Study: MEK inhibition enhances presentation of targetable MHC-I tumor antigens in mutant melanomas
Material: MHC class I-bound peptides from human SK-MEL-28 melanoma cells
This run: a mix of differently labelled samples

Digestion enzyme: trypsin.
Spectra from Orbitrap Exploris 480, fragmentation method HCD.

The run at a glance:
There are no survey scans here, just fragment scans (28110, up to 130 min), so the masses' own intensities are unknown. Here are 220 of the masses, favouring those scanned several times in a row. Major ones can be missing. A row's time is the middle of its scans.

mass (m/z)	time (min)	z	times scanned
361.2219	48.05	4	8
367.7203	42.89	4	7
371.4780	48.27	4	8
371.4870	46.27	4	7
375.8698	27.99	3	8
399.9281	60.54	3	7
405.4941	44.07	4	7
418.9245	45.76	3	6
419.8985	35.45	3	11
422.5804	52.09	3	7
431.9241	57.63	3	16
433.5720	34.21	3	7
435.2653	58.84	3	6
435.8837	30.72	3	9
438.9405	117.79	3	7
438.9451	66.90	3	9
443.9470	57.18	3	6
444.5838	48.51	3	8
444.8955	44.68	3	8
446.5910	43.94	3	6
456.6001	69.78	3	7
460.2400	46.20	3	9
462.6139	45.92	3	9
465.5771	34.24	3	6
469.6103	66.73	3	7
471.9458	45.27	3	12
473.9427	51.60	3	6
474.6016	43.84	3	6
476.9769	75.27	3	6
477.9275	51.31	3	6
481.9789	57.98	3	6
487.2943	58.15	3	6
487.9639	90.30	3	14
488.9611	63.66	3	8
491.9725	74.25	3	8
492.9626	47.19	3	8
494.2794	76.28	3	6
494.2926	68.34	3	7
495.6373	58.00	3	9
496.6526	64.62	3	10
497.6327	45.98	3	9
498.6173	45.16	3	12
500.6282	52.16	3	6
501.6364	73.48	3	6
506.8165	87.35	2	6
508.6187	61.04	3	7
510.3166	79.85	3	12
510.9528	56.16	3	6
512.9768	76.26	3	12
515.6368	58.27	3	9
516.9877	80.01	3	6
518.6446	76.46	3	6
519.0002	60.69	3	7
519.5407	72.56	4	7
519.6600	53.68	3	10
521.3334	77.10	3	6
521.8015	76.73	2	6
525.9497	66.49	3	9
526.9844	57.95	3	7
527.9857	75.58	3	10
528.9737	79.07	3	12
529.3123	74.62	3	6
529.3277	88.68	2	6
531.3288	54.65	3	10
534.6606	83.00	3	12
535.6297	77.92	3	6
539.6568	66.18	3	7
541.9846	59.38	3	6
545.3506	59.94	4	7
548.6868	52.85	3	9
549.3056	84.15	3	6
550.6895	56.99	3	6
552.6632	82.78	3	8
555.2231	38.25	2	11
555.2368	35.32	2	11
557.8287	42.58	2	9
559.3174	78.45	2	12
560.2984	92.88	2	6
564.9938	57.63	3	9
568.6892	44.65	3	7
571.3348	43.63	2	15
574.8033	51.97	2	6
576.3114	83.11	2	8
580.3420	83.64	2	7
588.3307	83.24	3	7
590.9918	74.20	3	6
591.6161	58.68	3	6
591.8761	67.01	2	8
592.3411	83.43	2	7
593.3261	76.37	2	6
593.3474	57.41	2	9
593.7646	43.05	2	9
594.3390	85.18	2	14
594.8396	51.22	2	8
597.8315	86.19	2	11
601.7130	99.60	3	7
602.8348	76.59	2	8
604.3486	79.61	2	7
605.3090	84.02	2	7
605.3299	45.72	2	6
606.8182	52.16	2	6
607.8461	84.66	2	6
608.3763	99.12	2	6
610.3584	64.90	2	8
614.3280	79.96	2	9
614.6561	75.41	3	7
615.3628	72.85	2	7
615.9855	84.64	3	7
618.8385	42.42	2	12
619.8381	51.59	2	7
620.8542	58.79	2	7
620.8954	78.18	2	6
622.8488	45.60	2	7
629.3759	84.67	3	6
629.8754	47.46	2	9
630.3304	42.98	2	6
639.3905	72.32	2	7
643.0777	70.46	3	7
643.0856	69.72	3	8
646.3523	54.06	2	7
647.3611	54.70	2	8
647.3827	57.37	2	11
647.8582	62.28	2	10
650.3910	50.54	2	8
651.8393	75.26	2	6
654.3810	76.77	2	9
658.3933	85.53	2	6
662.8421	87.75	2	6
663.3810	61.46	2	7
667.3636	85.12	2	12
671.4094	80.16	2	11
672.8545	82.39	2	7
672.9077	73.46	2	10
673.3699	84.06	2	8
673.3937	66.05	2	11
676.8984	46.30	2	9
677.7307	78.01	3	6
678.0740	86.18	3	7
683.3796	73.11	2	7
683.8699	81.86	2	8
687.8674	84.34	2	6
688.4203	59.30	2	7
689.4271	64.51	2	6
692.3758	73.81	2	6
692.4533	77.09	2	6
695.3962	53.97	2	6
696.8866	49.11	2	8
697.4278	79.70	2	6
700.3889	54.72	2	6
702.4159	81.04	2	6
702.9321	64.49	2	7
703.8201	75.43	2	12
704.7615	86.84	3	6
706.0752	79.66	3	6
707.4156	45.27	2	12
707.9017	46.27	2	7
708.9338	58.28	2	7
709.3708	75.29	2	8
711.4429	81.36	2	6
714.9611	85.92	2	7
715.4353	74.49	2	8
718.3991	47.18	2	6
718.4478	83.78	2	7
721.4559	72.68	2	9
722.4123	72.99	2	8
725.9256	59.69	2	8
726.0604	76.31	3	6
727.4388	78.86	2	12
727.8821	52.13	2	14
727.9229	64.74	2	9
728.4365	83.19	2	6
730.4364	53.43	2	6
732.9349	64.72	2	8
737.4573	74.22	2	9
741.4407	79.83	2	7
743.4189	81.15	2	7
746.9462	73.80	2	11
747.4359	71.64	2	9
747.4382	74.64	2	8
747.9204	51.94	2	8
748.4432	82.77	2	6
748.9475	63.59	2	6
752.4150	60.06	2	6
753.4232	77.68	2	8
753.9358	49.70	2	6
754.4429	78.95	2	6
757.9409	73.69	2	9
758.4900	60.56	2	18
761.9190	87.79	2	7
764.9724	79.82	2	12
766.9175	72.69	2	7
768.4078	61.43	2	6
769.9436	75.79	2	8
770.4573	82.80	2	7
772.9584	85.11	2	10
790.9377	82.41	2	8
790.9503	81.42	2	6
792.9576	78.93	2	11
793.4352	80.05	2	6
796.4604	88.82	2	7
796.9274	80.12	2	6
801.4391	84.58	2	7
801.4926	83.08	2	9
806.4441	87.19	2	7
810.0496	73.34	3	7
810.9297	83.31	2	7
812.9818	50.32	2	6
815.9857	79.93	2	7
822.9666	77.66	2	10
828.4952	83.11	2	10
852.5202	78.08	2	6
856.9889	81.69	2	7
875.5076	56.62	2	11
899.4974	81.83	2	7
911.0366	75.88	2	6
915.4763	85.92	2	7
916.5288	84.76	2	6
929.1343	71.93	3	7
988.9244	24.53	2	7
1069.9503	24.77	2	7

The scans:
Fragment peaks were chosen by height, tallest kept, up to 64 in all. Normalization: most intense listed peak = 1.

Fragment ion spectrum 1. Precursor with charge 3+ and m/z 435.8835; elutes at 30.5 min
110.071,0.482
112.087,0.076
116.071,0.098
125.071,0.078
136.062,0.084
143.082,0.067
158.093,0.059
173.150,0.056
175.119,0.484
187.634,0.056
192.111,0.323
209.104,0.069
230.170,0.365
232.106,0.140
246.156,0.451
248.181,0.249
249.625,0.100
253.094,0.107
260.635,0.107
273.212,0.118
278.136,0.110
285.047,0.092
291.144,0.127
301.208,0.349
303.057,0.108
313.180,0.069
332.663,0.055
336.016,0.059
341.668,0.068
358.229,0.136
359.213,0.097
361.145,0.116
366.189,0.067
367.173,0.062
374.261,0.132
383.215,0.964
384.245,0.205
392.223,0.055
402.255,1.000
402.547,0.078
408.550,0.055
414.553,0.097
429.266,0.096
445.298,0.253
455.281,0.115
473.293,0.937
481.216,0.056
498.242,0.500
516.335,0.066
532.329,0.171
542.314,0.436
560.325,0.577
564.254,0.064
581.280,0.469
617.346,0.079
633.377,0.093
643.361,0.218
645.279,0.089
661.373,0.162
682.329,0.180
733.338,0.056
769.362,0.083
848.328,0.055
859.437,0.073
Proposed peptide: [+229.1629]-ATASTM[+15.9949]DHAR 0.99
From: Myelin basic protein (MBP, P02686)
Marked peaks: [(110.07, "H immonium"), (112.09, "R-NH3 immonium"), (158.09, "y1-NH3"), (175.12, "y1"), (192.11, "y3++"), (209.10, "int HA"), (230.17, "tag ion"), (246.16, "y2"), (249.63, "y4++"), (253.09, "int DH"), (273.21, "a1"), (301.21, "b1"), (366.19, "y3-NH3"), (374.26, "a2"), (383.22, "y3"), (384.25, "b2-H2O"), (402.26, "b2"), (414.55, "parent-CH4SO+++"), (445.30, "a3"), (455.28, "b3-H2O"), (473.29, "b3"), (481.22, "y4-NH3"), (498.24, "y4"), (532.33, "a4"), (542.31, "b4-H2O"), (560.33, "b4"), (581.28, "y5-CH4SO"), (633.38, "a5"), (643.36, "b5-H2O"), (645.28, "y5"), (661.37, "b5"), (682.33, "y6-CH4SO"), (769.36, "y7-CH4SO"), (859.44, "b7-CH4SO")]

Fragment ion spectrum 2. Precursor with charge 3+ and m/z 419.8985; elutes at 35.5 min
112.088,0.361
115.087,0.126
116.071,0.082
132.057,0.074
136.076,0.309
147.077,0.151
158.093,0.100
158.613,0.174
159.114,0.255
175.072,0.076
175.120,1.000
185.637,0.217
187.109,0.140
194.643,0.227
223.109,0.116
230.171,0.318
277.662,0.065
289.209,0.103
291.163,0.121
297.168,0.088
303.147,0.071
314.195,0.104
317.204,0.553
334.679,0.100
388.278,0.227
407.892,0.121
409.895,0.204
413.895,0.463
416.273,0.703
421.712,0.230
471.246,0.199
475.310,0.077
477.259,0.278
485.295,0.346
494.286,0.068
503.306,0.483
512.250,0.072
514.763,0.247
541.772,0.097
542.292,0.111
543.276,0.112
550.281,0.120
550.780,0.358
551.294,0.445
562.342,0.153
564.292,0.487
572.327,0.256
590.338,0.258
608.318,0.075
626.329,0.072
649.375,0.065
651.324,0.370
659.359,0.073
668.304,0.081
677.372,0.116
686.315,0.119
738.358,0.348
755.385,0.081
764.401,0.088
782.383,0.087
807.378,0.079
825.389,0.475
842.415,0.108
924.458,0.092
Proposed peptide: [+229.1629]-SVSSSSYRR 0.99
From: Vimentin (VIM, P08670)
Marked peaks: [(112.09, "R-NH3 immonium"), (136.08, "Y immonium"), (147.08, "int SS-CO"), (158.09, "y1-NH3"), (159.11, "int VS-CO"), (175.07, "int SS"), (175.12, "y1"), (187.11, "int VS"), (230.17, "tag ion"), (289.21, "a1"), (291.16, "y4++"), (314.20, "y2-NH3"), (317.20, "b1"), (334.68, "y5++"), (388.28, "a2"), (413.90, "parent-H2O+++"), (416.27, "b2"), (421.71, "y7++"), (471.25, "y8++"), (475.31, "a3"), (477.26, "y3-NH3"), (485.30, "b3-H2O"), (494.29, "y3"), (503.31, "b3"), (542.29, "b8++"), (562.34, "a4"), (564.29, "y4-NH3"), (572.33, "b4-H2O"), (590.34, "b4"), (649.38, "a5"), (651.32, "y5-NH3"), (659.36, "b5-H2O"), (677.37, "b5"), (738.36, "y6-NH3"), (755.39, "y6"), (764.40, "b6"), (825.39, "y7-NH3"), (842.42, "y7"), (924.46, "y8-NH3")]

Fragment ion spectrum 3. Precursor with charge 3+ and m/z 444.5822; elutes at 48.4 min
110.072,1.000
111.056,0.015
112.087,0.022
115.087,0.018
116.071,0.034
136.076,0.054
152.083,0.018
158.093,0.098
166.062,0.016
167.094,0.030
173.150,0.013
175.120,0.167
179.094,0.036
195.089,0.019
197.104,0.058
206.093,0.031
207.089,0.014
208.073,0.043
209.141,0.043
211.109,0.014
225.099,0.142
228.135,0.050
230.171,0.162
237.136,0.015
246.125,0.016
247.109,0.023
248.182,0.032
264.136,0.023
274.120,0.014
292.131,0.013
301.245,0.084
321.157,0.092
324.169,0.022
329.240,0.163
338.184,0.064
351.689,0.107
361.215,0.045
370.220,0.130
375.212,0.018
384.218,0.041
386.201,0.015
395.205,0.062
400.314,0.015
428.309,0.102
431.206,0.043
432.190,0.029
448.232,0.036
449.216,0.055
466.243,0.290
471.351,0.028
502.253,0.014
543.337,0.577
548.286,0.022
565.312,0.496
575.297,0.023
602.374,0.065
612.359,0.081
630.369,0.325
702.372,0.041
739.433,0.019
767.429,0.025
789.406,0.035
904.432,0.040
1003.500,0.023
Proposed peptide: [+229.1629]-VVDSHVQYR 0.99
From: Pre-mRNA-processing-splicing factor 8 (PRPF8, Q6P2Q9)
Marked peaks: [(110.07, "H immonium"), (112.09, "R-NH3 immonium"), (136.08, "Y immonium"), (158.09, "y1-NH3"), (175.12, "y1"), (197.10, "int SH-CO"), (207.09, "int SH-H2O"), (209.14, "int HV-CO"), (225.10, "int SH"), (228.14, "int VQ"), (230.17, "tag ion"), (237.14, "int HV"), (264.14, "int QY-CO"), (292.13, "int QY"), (301.25, "a1"), (321.16, "y2-NH3"), (324.17, "int SHV"), (329.24, "b1"), (338.18, "y2"), (351.69, "y5++"), (375.21, "b5-H2O++"), (384.22, "b5++"), (386.20, "y6-H2O++"), (395.21, "y6++"), (400.31, "a2"), (428.31, "b2"), (448.23, "y3-H2O"), (449.22, "y3-NH3"), (466.24, "y3"), (502.25, "y8++"), (543.34, "b3"), (548.29, "y4-NH3"), (565.31, "y4"), (602.37, "a4"), (612.36, "b4-H2O"), (630.37, "b4"), (702.37, "y5"), (739.43, "a5"), (767.43, "b5"), (789.41, "y6"), (904.43, "y7"), (1003.50, "y8")]

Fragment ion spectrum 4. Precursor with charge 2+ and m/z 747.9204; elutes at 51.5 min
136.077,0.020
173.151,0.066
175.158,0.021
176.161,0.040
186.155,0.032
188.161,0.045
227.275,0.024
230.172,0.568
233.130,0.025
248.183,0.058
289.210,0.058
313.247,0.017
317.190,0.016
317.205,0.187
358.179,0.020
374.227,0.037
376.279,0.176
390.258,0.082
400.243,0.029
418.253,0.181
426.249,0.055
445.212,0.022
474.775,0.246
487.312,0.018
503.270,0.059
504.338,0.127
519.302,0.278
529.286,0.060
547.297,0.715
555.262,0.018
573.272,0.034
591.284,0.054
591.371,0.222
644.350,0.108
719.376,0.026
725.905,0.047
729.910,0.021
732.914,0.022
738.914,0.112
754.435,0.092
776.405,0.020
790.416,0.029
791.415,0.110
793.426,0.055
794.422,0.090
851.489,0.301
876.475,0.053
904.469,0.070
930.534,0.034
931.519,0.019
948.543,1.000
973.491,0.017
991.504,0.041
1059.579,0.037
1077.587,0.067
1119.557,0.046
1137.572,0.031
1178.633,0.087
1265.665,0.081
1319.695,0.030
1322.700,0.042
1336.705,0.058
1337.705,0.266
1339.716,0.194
Proposed peptide: [+229.1629]-STEPPYSQK[+229.1629] 0.99
From: Elongation factor 1-alpha 1 (EEF1A1, P68104) (or a close relative)
Marked peaks: [(136.08, "Y immonium"), (230.17, "tag ion"), (289.21, "a1"), (317.21, "b1"), (358.18, "int PPY"), (376.28, "y1"), (390.26, "a2"), (400.24, "b2-H2O"), (418.25, "b2"), (426.25, "y5++"), (445.21, "int PPYS"), (474.78, "y6++"), (487.31, "y2-NH3"), (504.34, "y2"), (519.30, "a3"), (529.29, "b3-H2O"), (547.30, "b3"), (573.27, "int PPYSQ"), (591.37, "y3"), (644.35, "b4"), (738.91, "parent-H2O++"), (754.44, "y4"), (851.49, "y5"), (876.48, "a6"), (904.47, "b6"), (930.53, "y6-H2O"), (931.52, "y6-NH3"), (948.54, "y6"), (973.49, "b7-H2O"), (991.50, "b7"), (1059.58, "y7-H2O"), (1077.59, "y7"), (1119.56, "b8"), (1178.63, "y8")]

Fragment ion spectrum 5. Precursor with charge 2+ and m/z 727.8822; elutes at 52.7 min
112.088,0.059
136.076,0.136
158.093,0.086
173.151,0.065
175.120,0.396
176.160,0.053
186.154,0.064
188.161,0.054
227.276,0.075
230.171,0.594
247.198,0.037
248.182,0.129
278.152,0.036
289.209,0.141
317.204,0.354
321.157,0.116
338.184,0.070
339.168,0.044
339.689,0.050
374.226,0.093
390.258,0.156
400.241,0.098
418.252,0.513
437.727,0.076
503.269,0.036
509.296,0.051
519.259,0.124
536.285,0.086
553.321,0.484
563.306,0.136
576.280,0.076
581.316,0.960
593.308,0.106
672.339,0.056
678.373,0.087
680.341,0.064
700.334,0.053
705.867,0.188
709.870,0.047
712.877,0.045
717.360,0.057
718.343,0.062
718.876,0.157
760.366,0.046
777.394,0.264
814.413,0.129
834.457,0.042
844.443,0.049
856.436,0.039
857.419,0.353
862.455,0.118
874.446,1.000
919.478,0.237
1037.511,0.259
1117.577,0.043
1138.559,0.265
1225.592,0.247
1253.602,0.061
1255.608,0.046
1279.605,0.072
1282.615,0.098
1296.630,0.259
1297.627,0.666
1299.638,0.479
Proposed peptide: [+229.1629]-STYPPSGPTYR 0.99
From: Acid ceramidase (ASAH1, Q13510)
Marked peaks: [(112.09, "R-NH3 immonium"), (136.08, "Y immonium"), (158.09, "y1-NH3"), (175.12, "y1"), (230.17, "tag ion"), (289.21, "a1"), (317.20, "b1"), (321.16, "y2-NH3"), (338.18, "y2"), (339.17, "int PPSG"), (390.26, "a2"), (400.24, "b2-H2O"), (418.25, "b2"), (437.73, "y8++"), (519.26, "y9++"), (536.29, "y4"), (553.32, "a3"), (563.31, "b3-H2O"), (576.28, "y5-NH3"), (581.32, "b3"), (593.31, "y5"), (678.37, "b4"), (680.34, "y6"), (718.88, "parent-H2O++"), (760.37, "y7-NH3"), (777.39, "y7"), (834.46, "a6"), (844.44, "b6-H2O"), (856.44, "y8-H2O"), (857.42, "y8-NH3"), (862.46, "b6"), (874.45, "y8"), (919.48, "b7"), (1037.51, "y9"), (1117.58, "b9"), (1138.56, "y10")]

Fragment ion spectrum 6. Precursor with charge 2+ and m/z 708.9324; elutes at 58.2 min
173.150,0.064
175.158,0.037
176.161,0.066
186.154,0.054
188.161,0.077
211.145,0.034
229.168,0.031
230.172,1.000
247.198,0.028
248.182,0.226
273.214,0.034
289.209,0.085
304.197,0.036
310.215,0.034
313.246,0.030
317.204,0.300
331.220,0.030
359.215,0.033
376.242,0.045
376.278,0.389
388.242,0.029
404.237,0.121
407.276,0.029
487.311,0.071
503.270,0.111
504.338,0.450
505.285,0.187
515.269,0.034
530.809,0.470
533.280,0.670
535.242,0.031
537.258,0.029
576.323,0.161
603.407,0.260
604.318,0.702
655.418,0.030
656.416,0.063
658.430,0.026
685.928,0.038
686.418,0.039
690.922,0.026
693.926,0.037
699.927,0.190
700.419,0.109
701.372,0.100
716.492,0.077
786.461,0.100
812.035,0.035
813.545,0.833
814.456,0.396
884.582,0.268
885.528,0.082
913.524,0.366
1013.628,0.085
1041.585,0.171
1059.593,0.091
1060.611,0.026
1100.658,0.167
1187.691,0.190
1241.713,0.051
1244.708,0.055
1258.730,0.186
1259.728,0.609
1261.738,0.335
Proposed peptide: [+229.1629]-SSEAPLVQK[+229.1629] 0.99
From: Nesprin-2 (SYNE2, Q8WXH0)
Marked peaks: [(211.15, "int PL"), (230.17, "tag ion"), (289.21, "a1"), (310.22, "int PLV"), (317.20, "b1"), (376.24, "a2"), (376.28, "y1"), (404.24, "b2"), (407.28, "y5++"), (487.31, "y2-NH3"), (504.34, "y2"), (505.29, "a3"), (515.27, "b3-H2O"), (533.28, "b3"), (576.32, "a4"), (603.41, "y3"), (604.32, "b4"), (699.93, "parent-H2O++"), (700.42, "parent-NH3++"), (701.37, "b5"), (716.49, "y4"), (786.46, "a6"), (813.55, "y5"), (814.46, "b6"), (884.58, "y6"), (885.53, "a7"), (913.52, "b7"), (1013.63, "y7"), (1041.59, "b8"), (1100.66, "y8")]

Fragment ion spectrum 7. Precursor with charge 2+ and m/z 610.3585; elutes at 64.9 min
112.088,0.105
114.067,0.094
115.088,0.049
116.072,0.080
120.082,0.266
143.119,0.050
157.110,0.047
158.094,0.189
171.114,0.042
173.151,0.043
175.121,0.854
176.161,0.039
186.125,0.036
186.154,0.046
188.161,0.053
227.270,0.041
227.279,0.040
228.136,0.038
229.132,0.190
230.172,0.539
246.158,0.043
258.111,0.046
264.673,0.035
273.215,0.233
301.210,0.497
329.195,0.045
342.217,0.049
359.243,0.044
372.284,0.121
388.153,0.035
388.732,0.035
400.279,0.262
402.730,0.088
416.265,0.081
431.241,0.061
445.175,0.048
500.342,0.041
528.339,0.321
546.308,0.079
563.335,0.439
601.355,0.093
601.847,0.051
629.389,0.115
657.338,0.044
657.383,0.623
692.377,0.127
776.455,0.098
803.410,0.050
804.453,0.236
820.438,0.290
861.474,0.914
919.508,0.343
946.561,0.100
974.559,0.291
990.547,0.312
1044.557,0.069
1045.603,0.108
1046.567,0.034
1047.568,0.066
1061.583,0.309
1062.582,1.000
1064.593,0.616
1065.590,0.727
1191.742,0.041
Proposed peptide: [+229.1629]-AVQEFGLAR 0.99
From: PRELI domain-containing protein 1, mitochondrial (PRELID1, Q9Y255)
Marked peaks: [(112.09, "R-NH3 immonium"), (120.08, "F immonium"), (143.12, "int GL-CO"), (157.11, "y1-H2O"), (158.09, "y1-NH3"), (171.11, "int GL"), (175.12, "y1"), (228.14, "int VQ"), (229.13, "y2-NH3"), (230.17, "tag ion"), (246.16, "y2"), (258.11, "int QE"), (273.22, "a1"), (301.21, "b1"), (342.22, "y3-NH3"), (359.24, "y3"), (372.28, "a2"), (400.28, "b2"), (416.27, "y4"), (500.34, "a3"), (528.34, "b3"), (546.31, "y5-NH3"), (563.34, "y5"), (601.36, "parent-H2O++"), (601.85, "parent-NH3++"), (629.39, "a4"), (657.38, "b4"), (692.38, "y6"), (776.46, "a5"), (803.41, "y7-NH3"), (804.45, "b5"), (820.44, "y7"), (861.47, "b6"), (919.51, "y8"), (946.56, "a7"), (974.56, "b7"), (1045.60, "b8")]

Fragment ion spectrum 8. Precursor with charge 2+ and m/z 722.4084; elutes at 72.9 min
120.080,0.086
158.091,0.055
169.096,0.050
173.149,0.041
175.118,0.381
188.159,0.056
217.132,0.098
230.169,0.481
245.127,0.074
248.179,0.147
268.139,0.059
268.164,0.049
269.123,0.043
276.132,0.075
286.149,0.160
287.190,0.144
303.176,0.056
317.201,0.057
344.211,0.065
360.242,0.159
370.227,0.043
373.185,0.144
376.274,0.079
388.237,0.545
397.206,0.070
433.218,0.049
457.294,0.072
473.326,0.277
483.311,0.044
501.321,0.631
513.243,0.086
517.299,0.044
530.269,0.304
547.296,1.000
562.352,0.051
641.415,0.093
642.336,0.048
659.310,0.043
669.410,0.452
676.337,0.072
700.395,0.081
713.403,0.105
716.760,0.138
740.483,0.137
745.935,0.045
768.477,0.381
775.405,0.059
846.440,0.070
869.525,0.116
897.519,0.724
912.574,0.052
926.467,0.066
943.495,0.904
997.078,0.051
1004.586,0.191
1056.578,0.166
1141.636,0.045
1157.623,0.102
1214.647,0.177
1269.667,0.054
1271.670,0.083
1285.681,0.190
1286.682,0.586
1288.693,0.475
Proposed peptide: [+229.1629]-GTLPAVEPFQR 0.99
From: DNA-directed RNA polymerases I and III subunit RPAC2 (POLR1D, P0DPB6)
Marked peaks: [(120.08, "F immonium"), (158.09, "y1-NH3"), (169.10, "int PA"), (175.12, "y1"), (217.13, "int PF-CO"), (230.17, "tag ion"), (245.13, "int PF"), (268.16, "int PAV"), (276.13, "int FQ"), (286.15, "y2-NH3"), (287.19, "b1"), (303.18, "y2"), (360.24, "a2"), (370.23, "b2-H2O"), (373.19, "int PFQ"), (388.24, "b2"), (397.21, "int PAVE"), (433.22, "y3-NH3"), (473.33, "a3"), (483.31, "b3-H2O"), (501.32, "b3"), (530.27, "y4-NH3"), (547.30, "y4"), (641.42, "a5"), (659.31, "y5-NH3"), (669.41, "b5"), (676.34, "y5"), (713.40, "parent-H2O++"), (740.48, "a6"), (768.48, "b6"), (775.41, "y6"), (846.44, "y7"), (869.53, "a7"), (897.52, "b7"), (926.47, "y8-NH3"), (943.50, "y8"), (1056.58, "y9"), (1141.64, "b9"), (1157.62, "y10")]

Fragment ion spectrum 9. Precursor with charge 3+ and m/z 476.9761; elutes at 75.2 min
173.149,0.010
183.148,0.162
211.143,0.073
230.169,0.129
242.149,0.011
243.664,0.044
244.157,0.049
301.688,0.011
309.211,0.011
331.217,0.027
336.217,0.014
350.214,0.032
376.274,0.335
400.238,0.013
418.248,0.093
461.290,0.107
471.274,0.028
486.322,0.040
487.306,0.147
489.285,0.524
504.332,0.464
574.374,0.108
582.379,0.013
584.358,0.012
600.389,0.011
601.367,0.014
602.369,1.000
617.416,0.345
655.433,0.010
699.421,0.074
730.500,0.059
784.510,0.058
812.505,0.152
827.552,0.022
Proposed peptide: [+229.1629]-TSALPIIQK[+229.1629] 0.99
From: Perilipin-2 (PLIN2, Q99541)
Marked peaks: [(183.15, "int LP-CO"), (211.14, "int LP"), (230.17, "tag ion"), (242.15, "int IQ"), (244.16, "y2-NH3++"), (309.21, "y3++"), (331.22, "b1"), (376.27, "y1"), (400.24, "b2-H2O"), (418.25, "b2"), (461.29, "a3"), (471.27, "b3-H2O"), (486.32, "y2-H2O"), (487.31, "y2-NH3"), (489.29, "b3"), (504.33, "y2"), (574.37, "a4"), (584.36, "b4-H2O"), (600.39, "y3-NH3"), (602.37, "b4"), (617.42, "y3"), (699.42, "b5"), (730.50, "y4"), (784.51, "a6"), (812.51, "b6"), (827.55, "y5")]

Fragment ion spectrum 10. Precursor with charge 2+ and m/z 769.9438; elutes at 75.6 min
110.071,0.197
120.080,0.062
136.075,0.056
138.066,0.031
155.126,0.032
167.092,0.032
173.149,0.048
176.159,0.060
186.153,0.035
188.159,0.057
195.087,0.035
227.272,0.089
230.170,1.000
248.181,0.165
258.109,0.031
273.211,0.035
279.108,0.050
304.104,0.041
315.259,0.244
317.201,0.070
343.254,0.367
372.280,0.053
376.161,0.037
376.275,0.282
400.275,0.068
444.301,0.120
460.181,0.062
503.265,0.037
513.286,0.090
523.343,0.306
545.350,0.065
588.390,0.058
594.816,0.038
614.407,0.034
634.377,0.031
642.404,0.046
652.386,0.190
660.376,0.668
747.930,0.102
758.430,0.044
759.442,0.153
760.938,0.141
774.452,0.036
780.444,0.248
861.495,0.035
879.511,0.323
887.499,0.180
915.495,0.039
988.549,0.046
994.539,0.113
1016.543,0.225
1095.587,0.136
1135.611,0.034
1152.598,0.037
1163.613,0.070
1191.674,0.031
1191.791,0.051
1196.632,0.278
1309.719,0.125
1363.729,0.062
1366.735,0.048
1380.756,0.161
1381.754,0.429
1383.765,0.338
Proposed peptide: [+229.1629]-LTTDVQEFK[+229.1629] 0.99
From: Mitochondrial potassium channel ATP-binding subunit (ABCB8, Q9NUT2)
Marked peaks: [(120.08, "F immonium"), (230.17, "tag ion"), (258.11, "int QE"), (315.26, "a1"), (343.25, "b1"), (376.28, "y1"), (444.30, "b2"), (523.34, "y2"), (545.35, "b3"), (634.38, "y3-H2O"), (652.39, "y3"), (660.38, "b4"), (759.44, "b5"), (760.94, "parent-H2O++"), (780.44, "y4"), (861.50, "y5-H2O"), (879.51, "y5"), (887.50, "b6"), (988.55, "a7"), (994.54, "y6"), (1016.54, "b7"), (1095.59, "y7"), (1135.61, "a8"), (1163.61, "b8"), (1196.63, "y8")]

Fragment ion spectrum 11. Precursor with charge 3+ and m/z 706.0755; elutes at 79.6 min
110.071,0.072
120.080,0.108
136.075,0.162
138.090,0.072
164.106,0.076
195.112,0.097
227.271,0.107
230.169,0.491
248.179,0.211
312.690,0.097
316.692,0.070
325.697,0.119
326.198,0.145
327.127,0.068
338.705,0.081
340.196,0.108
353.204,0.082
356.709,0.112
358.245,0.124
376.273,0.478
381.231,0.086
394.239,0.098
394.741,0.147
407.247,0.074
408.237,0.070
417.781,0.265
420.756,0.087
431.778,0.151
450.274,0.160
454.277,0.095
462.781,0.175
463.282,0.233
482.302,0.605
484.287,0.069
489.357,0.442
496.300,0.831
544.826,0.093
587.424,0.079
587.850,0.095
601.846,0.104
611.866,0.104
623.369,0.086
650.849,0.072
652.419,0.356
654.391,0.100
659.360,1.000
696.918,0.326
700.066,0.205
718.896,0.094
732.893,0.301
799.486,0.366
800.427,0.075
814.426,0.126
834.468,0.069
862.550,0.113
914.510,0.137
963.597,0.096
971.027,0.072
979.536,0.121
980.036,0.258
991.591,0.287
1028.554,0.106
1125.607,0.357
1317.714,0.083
Proposed peptide: [+229.1629]-K[+229.1629]QFEPNDFYLK[+229.1629] 0.99
From: Activity-dependent neuroprotector homeobox protein (ADNP, Q9H2P0)
Marked peaks: [(120.08, "F immonium"), (136.08, "Y immonium"), (230.17, "tag ion"), (327.13, "int PND"), (358.25, "b2++"), (376.27, "y1"), (431.78, "b3++"), (489.36, "y2"), (496.30, "b4++"), (544.83, "b5++"), (587.42, "b1"), (601.85, "b6++"), (650.85, "b7-NH3++"), (652.42, "y3"), (659.36, "b7++"), (700.07, "parent-H2O+++"), (732.89, "b8++"), (799.49, "y4"), (814.43, "b9++"), (862.55, "b3"), (914.51, "y5"), (963.60, "a4"), (991.59, "b4"), (1028.55, "y6"), (1125.61, "y7"), (1317.71, "b7")]

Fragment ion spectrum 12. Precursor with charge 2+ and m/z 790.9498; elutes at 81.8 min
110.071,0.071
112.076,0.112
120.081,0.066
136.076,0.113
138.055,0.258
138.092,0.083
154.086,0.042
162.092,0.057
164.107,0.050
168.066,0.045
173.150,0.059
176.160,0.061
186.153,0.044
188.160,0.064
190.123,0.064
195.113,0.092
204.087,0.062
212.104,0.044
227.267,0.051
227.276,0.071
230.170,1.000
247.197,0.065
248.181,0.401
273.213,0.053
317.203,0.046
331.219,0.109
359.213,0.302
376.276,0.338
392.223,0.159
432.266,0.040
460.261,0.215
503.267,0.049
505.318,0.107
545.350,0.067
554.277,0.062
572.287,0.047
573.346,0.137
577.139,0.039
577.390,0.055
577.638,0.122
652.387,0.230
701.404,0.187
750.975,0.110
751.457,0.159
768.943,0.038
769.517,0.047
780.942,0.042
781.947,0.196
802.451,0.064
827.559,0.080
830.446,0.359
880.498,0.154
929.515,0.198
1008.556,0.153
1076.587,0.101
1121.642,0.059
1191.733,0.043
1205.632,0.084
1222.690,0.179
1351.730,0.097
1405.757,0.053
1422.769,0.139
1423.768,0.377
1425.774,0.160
Proposed peptide: [+229.1629]-ETLQEVFEK[+229.1629] 0.99
From: Nucleolin (NCL, P19338)
Marked peaks: [(120.08, "F immonium"), (230.17, "tag ion"), (331.22, "a1"), (359.21, "b1"), (376.28, "y1"), (432.27, "a2"), (460.26, "b2"), (505.32, "y2"), (545.35, "a3"), (573.35, "b3"), (652.39, "y3"), (701.40, "b4"), (751.46, "y4"), (781.95, "parent-H2O++"), (802.45, "a5"), (830.45, "b5"), (880.50, "y5"), (929.52, "b6"), (1008.56, "y6"), (1076.59, "b7"), (1121.64, "y7"), (1205.63, "b8"), (1222.69, "y8")]

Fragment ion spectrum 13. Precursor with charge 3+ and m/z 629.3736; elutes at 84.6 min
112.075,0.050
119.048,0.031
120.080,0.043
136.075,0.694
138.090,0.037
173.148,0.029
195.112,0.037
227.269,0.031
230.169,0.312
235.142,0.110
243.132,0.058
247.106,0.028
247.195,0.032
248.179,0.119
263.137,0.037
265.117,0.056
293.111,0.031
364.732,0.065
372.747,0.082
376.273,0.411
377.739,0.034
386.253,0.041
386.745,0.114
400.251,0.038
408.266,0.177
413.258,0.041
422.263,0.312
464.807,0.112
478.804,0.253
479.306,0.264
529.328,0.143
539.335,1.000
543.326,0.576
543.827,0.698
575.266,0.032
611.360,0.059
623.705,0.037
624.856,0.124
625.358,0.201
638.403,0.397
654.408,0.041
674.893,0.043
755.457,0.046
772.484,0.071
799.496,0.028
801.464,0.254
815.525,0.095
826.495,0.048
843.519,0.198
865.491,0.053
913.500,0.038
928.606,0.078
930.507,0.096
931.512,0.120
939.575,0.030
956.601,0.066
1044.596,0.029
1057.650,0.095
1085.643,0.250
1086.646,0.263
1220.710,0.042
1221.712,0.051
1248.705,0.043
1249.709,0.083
Proposed peptide: [+229.1629]-RTIATALEYVYK[+229.1629] 0.99
From: Biogenesis of lysosome-related organelles complex 1 subunit 1 (BLOC1S1, P78537)
Marked peaks: [(136.08, "Y immonium"), (230.17, "tag ion"), (235.14, "int YV-CO"), (243.13, "int LE"), (263.14, "int YV"), (265.12, "int EY-CO"), (293.11, "int EY"), (376.27, "y1"), (377.74, "b5-H2O++"), (386.75, "b5++"), (413.26, "b6-H2O++"), (422.26, "b6++"), (478.80, "b7++"), (479.31, "b7++ 13C"), (539.34, "y2"), (543.33, "b8++"), (543.83, "b8++ 13C"), (624.86, "b9++"), (638.40, "y3"), (654.41, "b4-NH3"), (755.46, "b5-NH3"), (772.48, "b5"), (801.46, "y4"), (815.53, "a6"), (826.50, "b6-NH3"), (843.52, "b6"), (928.61, "a7"), (930.51, "y5"), (939.58, "b7-NH3"), (956.60, "b7"), (1057.65, "a8"), (1085.64, "b8"), (1086.65, "b8 13C"), (1220.71, "a9"), (1221.71, "a9 13C"), (1248.71, "b9")]

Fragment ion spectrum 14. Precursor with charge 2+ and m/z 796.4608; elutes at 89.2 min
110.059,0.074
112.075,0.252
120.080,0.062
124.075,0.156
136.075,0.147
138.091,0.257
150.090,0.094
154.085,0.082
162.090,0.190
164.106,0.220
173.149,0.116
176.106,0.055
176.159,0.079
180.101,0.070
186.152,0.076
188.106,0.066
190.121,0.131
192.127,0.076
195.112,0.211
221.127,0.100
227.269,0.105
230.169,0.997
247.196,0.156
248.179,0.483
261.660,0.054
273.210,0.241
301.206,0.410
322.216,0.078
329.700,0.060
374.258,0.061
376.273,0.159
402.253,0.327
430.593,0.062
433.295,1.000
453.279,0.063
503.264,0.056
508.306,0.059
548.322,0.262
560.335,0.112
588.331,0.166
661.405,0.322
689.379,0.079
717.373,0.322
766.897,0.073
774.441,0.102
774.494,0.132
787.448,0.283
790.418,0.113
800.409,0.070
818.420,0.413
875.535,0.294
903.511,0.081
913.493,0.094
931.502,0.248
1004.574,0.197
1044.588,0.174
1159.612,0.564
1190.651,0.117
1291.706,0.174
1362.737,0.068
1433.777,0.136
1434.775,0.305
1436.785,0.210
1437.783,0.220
Proposed peptide: [+229.1629]-ATWETILDGK[+229.1629] 0.99
From: Polycomb protein SUZ12 (SUZ12, Q15022)
Marked peaks: [(230.17, "tag ion"), (273.21, "a1"), (301.21, "b1"), (374.26, "a2"), (376.27, "y1"), (402.25, "b2"), (433.30, "y2"), (548.32, "y3"), (560.34, "a3"), (588.33, "b3"), (661.41, "y4"), (689.38, "a4"), (717.37, "b4"), (774.49, "y5"), (787.45, "parent-H2O++"), (800.41, "b5-H2O"), (818.42, "b5"), (875.54, "y6"), (903.51, "a6"), (913.49, "b6-H2O"), (931.50, "b6"), (1004.57, "y7"), (1044.59, "b7"), (1159.61, "b8"), (1190.65, "y8"), (1291.71, "y9")]

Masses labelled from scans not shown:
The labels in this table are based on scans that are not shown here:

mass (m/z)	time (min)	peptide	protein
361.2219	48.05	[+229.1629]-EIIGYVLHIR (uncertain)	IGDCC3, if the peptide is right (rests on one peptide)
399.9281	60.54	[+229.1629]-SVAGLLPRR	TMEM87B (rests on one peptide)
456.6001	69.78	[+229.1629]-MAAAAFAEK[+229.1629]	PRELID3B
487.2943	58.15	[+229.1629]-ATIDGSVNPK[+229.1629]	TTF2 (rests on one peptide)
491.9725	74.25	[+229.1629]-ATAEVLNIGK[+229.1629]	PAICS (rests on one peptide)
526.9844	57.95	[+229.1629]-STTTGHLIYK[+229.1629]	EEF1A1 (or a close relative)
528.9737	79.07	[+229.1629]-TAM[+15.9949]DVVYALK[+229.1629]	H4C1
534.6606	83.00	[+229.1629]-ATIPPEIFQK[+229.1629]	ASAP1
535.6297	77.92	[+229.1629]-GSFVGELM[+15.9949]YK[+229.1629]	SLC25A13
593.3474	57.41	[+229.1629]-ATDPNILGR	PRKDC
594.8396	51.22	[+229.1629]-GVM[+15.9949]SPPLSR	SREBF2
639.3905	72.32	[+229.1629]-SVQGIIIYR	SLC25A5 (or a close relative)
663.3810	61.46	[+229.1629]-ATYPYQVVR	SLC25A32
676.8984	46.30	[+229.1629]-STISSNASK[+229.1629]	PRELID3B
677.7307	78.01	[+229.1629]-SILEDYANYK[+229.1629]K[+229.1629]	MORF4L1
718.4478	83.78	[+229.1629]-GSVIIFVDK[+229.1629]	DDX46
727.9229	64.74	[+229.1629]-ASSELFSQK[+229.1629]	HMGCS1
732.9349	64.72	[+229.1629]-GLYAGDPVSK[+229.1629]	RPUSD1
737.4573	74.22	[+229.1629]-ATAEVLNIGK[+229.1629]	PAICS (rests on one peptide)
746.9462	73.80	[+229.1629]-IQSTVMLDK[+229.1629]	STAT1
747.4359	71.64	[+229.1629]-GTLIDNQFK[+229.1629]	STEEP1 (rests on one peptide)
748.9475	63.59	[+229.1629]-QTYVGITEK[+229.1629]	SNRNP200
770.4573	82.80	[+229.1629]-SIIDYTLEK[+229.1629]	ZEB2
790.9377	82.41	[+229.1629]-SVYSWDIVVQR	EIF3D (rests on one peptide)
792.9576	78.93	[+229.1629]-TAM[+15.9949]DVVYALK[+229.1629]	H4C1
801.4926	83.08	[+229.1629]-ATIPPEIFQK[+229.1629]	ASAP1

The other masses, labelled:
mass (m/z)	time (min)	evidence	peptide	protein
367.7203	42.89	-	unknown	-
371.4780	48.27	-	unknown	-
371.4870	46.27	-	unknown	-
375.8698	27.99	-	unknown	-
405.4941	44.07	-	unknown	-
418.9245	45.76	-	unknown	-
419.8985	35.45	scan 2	[+229.1629]-SVSSSSYRR	VIM
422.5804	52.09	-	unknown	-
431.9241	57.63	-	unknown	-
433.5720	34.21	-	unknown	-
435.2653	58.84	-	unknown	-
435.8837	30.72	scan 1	[+229.1629]-ATASTM[+15.9949]DHAR	MBP
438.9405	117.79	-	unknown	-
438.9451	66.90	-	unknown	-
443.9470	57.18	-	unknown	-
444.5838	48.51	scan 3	[+229.1629]-VVDSHVQYR	PRPF8
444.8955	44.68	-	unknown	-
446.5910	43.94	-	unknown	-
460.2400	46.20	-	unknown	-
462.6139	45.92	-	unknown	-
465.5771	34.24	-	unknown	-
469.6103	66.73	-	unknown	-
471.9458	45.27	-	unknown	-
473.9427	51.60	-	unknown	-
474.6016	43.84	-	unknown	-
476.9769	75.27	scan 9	[+229.1629]-TSALPIIQK[+229.1629]	PLIN2
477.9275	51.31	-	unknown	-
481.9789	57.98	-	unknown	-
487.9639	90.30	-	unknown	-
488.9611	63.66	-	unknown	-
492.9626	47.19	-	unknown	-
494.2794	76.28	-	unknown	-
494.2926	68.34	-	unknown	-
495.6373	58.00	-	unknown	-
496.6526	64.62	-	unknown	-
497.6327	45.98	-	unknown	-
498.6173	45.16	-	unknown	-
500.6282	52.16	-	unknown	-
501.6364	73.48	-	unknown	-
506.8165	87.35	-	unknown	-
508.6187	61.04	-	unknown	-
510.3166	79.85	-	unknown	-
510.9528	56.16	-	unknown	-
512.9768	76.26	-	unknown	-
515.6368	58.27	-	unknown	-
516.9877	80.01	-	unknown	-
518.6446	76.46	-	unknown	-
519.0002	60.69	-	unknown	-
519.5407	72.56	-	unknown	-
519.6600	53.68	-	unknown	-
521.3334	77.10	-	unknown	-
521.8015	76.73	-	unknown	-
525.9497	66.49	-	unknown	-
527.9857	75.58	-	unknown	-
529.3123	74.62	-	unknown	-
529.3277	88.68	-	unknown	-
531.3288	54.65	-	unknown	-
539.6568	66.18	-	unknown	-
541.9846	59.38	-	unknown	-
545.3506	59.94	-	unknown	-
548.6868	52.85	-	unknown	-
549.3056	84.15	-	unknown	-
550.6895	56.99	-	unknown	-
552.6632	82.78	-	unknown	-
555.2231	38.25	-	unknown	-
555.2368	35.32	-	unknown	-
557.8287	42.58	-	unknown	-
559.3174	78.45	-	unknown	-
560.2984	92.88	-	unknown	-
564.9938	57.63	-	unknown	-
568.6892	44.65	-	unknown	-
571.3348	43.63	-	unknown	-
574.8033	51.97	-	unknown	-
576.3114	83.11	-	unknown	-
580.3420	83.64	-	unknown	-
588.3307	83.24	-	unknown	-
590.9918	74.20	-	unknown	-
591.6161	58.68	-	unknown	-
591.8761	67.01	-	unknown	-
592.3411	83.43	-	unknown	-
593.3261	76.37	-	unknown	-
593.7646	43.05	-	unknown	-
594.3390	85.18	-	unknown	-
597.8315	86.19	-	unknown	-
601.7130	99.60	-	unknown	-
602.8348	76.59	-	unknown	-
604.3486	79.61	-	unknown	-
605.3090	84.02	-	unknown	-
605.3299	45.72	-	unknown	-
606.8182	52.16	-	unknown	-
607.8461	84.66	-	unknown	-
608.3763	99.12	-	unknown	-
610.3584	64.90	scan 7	[+229.1629]-AVQEFGLAR	PRELID1
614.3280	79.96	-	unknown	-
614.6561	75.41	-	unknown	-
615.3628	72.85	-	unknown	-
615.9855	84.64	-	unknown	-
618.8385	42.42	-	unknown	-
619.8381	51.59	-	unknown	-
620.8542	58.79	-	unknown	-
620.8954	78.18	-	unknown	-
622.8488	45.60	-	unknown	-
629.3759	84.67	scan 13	[+229.1629]-RTIATALEYVYK[+229.1629]	BLOC1S1
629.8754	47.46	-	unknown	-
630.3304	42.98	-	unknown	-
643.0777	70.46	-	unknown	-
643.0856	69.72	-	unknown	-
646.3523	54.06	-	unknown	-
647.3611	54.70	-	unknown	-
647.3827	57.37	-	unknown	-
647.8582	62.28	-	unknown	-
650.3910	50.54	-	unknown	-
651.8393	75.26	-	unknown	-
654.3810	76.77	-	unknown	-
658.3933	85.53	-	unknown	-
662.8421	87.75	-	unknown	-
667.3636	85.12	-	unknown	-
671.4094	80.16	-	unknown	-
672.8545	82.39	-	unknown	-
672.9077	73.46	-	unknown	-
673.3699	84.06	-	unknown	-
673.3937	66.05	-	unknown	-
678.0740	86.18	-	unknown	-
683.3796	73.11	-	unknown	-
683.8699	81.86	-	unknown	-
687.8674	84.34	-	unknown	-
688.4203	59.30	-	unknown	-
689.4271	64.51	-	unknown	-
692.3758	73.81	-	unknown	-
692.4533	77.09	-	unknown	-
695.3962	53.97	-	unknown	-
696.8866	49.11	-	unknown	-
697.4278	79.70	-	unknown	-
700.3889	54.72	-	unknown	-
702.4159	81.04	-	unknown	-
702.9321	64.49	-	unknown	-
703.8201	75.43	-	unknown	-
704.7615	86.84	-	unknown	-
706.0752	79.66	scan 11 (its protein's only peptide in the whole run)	[+229.1629]-K[+229.1629]QFEPNDFYLK[+229.1629]	ADNP (rests on one peptide)
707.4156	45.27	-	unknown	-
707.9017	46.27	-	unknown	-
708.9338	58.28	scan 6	[+229.1629]-SSEAPLVQK[+229.1629]	SYNE2
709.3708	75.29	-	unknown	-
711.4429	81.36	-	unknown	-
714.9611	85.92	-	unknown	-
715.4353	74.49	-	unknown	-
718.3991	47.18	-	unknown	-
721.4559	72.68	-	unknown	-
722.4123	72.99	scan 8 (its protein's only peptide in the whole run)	[+229.1629]-GTLPAVEPFQR	POLR1D (rests on one peptide)
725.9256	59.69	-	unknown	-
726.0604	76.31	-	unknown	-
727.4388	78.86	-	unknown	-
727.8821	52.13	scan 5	[+229.1629]-STYPPSGPTYR	ASAH1
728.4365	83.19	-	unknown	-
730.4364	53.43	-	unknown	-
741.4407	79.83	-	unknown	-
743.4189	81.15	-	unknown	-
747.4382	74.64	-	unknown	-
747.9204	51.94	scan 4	[+229.1629]-STEPPYSQK[+229.1629]	EEF1A1 (or a close relative)
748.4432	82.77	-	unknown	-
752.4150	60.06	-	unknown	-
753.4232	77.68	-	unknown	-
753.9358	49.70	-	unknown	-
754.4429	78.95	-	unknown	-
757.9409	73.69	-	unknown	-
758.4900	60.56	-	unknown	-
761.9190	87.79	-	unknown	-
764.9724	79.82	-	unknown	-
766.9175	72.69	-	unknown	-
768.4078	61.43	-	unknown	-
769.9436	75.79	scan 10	[+229.1629]-LTTDVQEFK[+229.1629]	ABCB8
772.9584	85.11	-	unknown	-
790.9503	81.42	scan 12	[+229.1629]-ETLQEVFEK[+229.1629]	NCL
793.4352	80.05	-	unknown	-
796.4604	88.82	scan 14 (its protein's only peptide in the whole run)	[+229.1629]-ATWETILDGK[+229.1629]	SUZ12 (rests on one peptide)
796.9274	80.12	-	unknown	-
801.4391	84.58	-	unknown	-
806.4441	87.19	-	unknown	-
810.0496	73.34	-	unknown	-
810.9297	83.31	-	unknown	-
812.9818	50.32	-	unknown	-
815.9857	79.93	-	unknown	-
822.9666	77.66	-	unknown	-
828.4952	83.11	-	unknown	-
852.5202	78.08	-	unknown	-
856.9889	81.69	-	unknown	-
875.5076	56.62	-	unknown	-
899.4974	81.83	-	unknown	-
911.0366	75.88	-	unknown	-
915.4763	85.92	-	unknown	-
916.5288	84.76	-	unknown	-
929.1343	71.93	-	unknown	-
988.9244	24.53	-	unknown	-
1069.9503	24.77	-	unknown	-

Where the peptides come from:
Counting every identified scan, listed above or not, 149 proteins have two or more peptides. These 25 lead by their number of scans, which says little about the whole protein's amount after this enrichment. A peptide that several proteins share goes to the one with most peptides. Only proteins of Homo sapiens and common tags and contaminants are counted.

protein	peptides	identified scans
Actin, cytoplasmic 2 (ACTG1, P63261) (or a close relative)	12	83
Perilipin-2 (PLIN2, Q99541)	7	58
Cytoplasmic dynein 1 heavy chain 1 (DYNC1H1, Q14204)	11	47
Histone H4 (H4C1, P62805)	5	46
Small ribosomal subunit protein uS7 (RPS5, P46782)	8	45
PRELI domain containing protein 3B (PRELID3B, Q9Y3B1)	4	45
Sodium/potassium-transporting ATPase subunit alpha-1 (ATP1A1, P05023)	9	44
Vimentin (VIM, P08670)	8	40
Albumin (ALB, P02769, Bos taurus), a common contaminant	12	36
DNA-dependent protein kinase catalytic subunit (PRKDC, P78527)	7	36
Pre-mRNA-processing-splicing factor 8 (PRPF8, Q6P2Q9)	6	30
U5 small nuclear ribonucleoprotein 200 kDa helicase (SNRNP200, O75643)	4	30
Transmembrane glycoprotein NMB (GPNMB, Q14956)	4	28
ADP/ATP translocase 2 (SLC25A5, P05141) (or a close relative)	3	28
Nesprin-2 (SYNE2, Q8WXH0)	4	26
Signal transducer and activator of transcription 1-alpha/beta (STAT1, P42224)	4	26
Complex I assembly factor ACAD9, mitochondrial (ACAD9, Q9H845)	3	25
L-lactate dehydrogenase A chain (LDHA, P00338)	7	24
Myelin basic protein (MBP, P02686)	6	24
PRELI domain-containing protein 1, mitochondrial (PRELID1, Q9Y255)	4	24
E3 SUMO-protein ligase RanBP2 (RANBP2, P49792)	3	24
Mortality factor 4-like protein 1 (MORF4L1, Q9UBU8)	4	23
T-complex protein 1 subunit eta (CCT7, Q99832)	5	22
Plectin (PLEC, Q15149)	6	21
Histone H2B type 3-B (H2BC26, Q8N257) (or a close relative)	3	21